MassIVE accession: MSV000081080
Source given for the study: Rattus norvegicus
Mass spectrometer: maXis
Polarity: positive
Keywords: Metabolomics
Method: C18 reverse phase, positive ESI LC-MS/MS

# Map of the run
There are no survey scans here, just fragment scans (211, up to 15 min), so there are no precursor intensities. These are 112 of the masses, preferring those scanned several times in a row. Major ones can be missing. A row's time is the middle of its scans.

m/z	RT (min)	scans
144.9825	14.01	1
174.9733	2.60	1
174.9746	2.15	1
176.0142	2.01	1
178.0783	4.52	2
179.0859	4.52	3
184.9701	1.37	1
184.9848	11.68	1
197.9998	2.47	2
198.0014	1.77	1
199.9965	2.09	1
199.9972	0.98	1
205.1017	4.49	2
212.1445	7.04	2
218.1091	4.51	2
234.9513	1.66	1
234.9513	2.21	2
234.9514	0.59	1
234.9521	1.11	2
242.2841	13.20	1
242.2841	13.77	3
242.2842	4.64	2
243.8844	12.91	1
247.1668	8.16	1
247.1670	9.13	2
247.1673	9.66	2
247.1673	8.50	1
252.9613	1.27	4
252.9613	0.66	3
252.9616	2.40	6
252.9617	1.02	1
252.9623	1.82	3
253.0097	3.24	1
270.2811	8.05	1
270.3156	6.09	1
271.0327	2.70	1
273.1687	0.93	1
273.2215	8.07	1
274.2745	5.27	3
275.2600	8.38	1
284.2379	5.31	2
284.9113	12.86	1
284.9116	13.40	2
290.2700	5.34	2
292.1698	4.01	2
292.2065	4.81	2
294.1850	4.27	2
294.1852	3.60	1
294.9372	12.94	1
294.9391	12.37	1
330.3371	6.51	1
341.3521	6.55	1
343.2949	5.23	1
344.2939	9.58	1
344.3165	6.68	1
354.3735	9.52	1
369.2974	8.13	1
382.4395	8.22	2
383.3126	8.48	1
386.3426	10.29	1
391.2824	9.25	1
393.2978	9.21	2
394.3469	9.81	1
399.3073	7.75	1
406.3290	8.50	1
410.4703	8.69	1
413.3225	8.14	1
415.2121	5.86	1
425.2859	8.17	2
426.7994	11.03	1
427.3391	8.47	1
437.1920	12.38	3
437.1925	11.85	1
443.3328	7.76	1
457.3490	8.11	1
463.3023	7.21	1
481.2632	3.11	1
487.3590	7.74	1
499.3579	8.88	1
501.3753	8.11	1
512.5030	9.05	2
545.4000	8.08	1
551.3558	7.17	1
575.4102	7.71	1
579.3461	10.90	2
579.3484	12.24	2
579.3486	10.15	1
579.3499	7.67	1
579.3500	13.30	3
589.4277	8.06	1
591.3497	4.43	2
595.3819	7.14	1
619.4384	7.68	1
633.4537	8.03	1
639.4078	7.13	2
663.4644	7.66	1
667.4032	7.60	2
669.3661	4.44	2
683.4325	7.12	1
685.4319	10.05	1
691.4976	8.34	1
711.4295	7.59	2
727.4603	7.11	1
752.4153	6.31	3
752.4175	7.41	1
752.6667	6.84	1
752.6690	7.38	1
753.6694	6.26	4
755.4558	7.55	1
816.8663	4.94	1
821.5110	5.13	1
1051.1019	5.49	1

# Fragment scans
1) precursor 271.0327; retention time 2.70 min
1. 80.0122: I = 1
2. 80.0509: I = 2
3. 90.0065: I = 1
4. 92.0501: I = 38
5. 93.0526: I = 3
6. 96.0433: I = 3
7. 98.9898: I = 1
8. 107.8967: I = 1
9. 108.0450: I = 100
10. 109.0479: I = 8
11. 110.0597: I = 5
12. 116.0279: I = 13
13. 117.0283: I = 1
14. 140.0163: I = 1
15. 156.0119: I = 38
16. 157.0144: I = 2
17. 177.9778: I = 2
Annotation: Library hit: sulfamethizole; C9H10N4O2S2; [M+H]+; c1cc(N)ccc1S(=O)(=O)Nc1nnc(C)s1. Compound class: Benzenoids / Benzene and substituted derivatives.
Peaks:
156.0119 C6H6NO2S+ (*S(=O)(=O)c1ccc(N)cc1)
116.0279 C3H6N3S+ (loss of C6H5NO2S)
110.0597 C6H8NO+ (loss of C3H3N3OS2)
108.0450 C6H6NO+ (loss of C3H5N3OS2)
92.0501 C6H6N+ (*c1ccc(N)cc1)

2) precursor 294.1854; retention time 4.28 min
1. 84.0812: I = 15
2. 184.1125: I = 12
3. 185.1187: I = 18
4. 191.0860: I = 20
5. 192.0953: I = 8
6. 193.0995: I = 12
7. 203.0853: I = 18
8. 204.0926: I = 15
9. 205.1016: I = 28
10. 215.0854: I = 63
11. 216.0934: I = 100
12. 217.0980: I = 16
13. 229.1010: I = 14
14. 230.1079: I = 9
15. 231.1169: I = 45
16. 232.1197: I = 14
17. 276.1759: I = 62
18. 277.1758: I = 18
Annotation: C20H24NO+; most likely C20H23NO as [M+H]+. No structure assigned. (p = 0.97). Class: Dibenzocycloheptenes.
Ranked candidates for C20H23NO [M+H]+:
E-10-Hydroxyamitriptyline, CN(C)CCC=C1c2ccccc2CC(O)c2ccccc21: 0.47
CN(C)CCCC1(O)C=c2ccccc2=Cc2ccccc21: 0.09
CN(C)CCCC1(O)c2ccccc2C=Cc2ccccc21: 0.05
none of these: 0.39
Peaks:
276.1759 C20H22N+ (loss of H2O)
231.1169 C18H15+
216.0934 C17H12+•
205.1016 C16H13+ (loss of C4H11NO)
191.0860 C15H11+ (loss of C5H13NO)
184.1125 C13H14N+ (loss of C7H10O)
84.0812 C5H10N+

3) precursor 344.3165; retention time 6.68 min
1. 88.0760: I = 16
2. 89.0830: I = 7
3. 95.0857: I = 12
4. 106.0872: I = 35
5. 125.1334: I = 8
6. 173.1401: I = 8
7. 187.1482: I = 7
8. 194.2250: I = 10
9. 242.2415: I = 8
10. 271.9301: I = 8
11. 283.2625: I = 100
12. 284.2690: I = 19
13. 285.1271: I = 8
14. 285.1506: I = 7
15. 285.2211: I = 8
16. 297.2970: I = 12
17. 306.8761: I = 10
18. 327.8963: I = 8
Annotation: [M+H]+ of C20H41NO3; a weak lead is N,N-bis(2-hydroxyethyl)hexadecanamide, CCCCCCCCCCCCCCCC(=O)N(CCO)CCO or something close to it. (p = 0.50). Class: Fatty Acyls.
Peaks:
283.2625 C18H35O2+ (loss of C2H7NO)
187.1482 C14H19+
125.1334 C9H17+
106.0872 C4H12NO2+
95.0857 C7H11+
88.0760 C4H10NO+

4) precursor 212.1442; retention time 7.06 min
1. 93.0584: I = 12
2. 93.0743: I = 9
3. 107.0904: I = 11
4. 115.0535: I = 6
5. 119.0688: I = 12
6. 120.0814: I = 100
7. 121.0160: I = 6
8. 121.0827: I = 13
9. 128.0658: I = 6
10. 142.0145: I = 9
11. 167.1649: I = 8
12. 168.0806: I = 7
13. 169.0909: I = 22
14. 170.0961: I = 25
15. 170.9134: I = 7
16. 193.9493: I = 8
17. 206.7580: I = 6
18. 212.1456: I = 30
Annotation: C15H18N+; most likely C15H17N as [M+H]+. No structure assigned. (p = 0.94).
Peaks:
212.1456 precursor
170.0961 C12H12N+ (loss of C3H6)
168.0806 C12H10N+ (loss of C3H8)
120.0814 C8H10N+ (loss of C7H8)
115.0535 C9H7+ (loss of C6H11N)
93.0584 C6H7N+•

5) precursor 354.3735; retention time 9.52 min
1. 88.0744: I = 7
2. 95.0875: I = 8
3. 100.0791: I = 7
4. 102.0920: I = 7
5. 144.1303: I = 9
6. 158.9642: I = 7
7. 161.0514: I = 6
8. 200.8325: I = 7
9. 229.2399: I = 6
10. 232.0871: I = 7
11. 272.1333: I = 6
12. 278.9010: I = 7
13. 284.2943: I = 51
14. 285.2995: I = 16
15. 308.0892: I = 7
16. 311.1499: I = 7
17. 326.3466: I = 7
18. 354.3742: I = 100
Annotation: C23H48NO+; most likely C23H47NO as [M+H]+. No structure assigned.

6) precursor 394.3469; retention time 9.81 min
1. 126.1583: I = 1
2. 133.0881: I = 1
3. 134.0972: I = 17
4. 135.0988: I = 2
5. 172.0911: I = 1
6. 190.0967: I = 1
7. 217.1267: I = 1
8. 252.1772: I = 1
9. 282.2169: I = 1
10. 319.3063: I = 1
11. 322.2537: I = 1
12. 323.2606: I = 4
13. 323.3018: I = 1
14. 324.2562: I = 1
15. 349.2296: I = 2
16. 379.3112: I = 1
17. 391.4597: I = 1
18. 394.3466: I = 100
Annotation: [M+H]+ of C28H43N; best candidate, uncertain: DODPA, CC(C)(C)CC(C)(C)c1ccc(Nc2ccc(C(C)(C)CC(C)(C)C)cc2)cc1. (p = 0.51). Class: Benzene and substituted derivatives.
Ranked candidates for C28H43N [M+H]+:
DODPA, CC(C)(C)CC(C)(C)c1ccc(Nc2ccc(C(C)(C)CC(C)(C)C)cc2)cc1: 0.51
CCC(C)CC(C)(C)c1ccc(Nc2ccc(C(C)(C)CC(C)(C)C)cc2)cc1: 0.06
none of these: 0.43
Peaks:
394.3466 precursor
323.2606 C23H33N+•
322.2537 C23H32N+ (loss of C5H12)
134.0972 C9H12N+

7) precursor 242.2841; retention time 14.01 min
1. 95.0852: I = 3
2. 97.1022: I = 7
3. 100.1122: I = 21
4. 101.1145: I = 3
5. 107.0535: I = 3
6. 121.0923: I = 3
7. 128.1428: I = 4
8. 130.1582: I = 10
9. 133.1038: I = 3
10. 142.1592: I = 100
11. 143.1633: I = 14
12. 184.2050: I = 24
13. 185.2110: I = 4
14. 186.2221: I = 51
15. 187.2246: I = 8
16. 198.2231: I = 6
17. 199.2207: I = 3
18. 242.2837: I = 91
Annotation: [M]+ of C16H36N, probably Tetrabutylammonium, CCCC[N+](CCCC)(CCCC)CCCC. (p = 0.80). Class: Organonitrogen compounds.
Ranked candidates for C16H36N [M]+:
Tetrabutylammonium, CCCC[N+](CCCC)(CCCC)CCCC: 0.80
none of these: 0.20
Peaks:
242.2837 precursor
198.2231 C13H28N+ (loss of C3H8)
186.2221 C12H28N+ (loss of C4H8)
142.1592 C9H20N+ (loss of C7H16)
128.1428 C8H18N+ (loss of C8H18)
100.1122 C6H14N+ (loss of C10H22)
97.1022 C7H13+

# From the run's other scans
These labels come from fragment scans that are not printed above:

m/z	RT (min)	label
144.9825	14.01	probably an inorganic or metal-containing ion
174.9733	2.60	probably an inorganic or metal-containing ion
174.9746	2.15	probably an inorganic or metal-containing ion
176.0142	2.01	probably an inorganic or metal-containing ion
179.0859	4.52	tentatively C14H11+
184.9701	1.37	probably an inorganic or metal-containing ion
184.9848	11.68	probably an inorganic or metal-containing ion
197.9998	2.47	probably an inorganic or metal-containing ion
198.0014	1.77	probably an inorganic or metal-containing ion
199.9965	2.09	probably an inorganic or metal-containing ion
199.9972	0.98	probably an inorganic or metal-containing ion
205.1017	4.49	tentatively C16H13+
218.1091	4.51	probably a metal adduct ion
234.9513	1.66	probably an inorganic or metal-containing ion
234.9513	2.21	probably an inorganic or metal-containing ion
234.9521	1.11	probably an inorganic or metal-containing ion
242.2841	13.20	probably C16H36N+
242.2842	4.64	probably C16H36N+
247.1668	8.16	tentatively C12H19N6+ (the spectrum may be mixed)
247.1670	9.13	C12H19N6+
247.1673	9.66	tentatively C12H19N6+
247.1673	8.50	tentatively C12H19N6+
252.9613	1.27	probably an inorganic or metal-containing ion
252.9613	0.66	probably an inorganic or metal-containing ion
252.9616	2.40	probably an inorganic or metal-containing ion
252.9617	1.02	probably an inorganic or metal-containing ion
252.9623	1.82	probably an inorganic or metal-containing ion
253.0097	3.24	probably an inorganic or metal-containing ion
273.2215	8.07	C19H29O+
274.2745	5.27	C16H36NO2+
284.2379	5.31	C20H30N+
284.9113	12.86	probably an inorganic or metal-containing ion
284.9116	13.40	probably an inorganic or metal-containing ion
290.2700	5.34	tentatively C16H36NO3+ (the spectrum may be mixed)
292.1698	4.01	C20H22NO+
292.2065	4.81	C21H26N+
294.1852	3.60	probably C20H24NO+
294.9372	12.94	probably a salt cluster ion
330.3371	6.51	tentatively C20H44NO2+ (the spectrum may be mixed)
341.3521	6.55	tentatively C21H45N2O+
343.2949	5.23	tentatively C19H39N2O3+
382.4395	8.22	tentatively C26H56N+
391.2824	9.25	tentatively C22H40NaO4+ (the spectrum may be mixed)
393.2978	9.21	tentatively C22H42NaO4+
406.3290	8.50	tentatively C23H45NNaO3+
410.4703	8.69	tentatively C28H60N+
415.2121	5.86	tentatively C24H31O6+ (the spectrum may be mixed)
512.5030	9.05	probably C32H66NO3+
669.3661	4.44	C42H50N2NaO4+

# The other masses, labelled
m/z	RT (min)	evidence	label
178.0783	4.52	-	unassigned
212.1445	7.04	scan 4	probably C15H17N [M+H]+
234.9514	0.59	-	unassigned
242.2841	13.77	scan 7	likely Tetrabutylammonium, C16H36N [M]+, usually a lab contaminant
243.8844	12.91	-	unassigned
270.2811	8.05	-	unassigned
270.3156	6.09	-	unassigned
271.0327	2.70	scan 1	putatively sulfamethizole, C9H10N4O2S2 [M+H]+, often an added standard
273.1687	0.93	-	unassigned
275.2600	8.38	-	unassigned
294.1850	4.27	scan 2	probably C20H23NO [M+H]+
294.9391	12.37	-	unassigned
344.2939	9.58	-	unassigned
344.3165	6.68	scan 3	tentatively N,N-bis(2-hydroxyethyl)hexadecanamide or an isomer, C20H41NO3 [M+H]+, usually a lab contaminant
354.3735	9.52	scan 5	probably C23H47NO [M+H]+
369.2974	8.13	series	probably an ethoxylated polymer, in a series 44.026 Da apart in neutral mass
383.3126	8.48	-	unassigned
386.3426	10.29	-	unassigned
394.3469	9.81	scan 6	tentatively DODPA, C28H43N [M+H]+, usually a lab contaminant
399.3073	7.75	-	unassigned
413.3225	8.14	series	probably an ethoxylated polymer, in a series 44.026 Da apart in neutral mass
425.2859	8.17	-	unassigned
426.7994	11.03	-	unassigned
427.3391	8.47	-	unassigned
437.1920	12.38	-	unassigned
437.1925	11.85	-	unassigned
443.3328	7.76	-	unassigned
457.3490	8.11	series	probably an ethoxylated polymer, in a series 44.026 Da apart in neutral mass
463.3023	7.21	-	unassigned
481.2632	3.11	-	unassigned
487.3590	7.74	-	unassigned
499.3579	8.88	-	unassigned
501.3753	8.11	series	probably an ethoxylated polymer, in a series 44.026 Da apart in neutral mass
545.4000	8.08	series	probably an ethoxylated polymer, in a series 44.026 Da apart in neutral mass
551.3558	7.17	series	probably an ethoxylated polymer, in a series 44.026 Da apart in neutral mass
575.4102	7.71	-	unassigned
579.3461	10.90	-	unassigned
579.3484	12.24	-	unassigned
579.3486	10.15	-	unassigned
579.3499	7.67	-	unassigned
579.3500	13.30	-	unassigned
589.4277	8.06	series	probably an ethoxylated polymer, in a series 44.026 Da apart in neutral mass
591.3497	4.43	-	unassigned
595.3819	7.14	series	probably an ethoxylated polymer, in a series 44.026 Da apart in neutral mass
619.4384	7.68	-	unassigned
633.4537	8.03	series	probably an ethoxylated polymer, in a series 44.026 Da apart in neutral mass
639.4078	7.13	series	probably an ethoxylated polymer, in a series 44.026 Da apart in neutral mass
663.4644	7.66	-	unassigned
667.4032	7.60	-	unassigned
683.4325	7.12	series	probably an ethoxylated polymer, in a series 44.026 Da apart in neutral mass
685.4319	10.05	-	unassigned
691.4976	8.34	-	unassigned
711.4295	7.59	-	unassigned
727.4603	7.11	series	probably an ethoxylated polymer, in a series 44.026 Da apart in neutral mass
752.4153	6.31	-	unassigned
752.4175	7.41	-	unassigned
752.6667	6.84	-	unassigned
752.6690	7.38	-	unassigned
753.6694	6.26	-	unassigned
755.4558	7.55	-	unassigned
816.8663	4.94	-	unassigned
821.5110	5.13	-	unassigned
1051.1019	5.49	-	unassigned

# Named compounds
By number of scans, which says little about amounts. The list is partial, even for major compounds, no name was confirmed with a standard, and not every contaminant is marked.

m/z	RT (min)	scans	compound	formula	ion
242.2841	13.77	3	likely Tetrabutylammonium, usually a lab contaminant	C16H36N	[M]+
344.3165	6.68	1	tentatively N,N-bis(2-hydroxyethyl)hexadecanamide or an isomer, usually a lab contaminant	C20H41NO3	[M+H]+
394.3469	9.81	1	tentatively DODPA, usually a lab contaminant	C28H43N	[M+H]+
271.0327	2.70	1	putatively sulfamethizole, often an added standard	C9H10N4O2S2	[M+H]+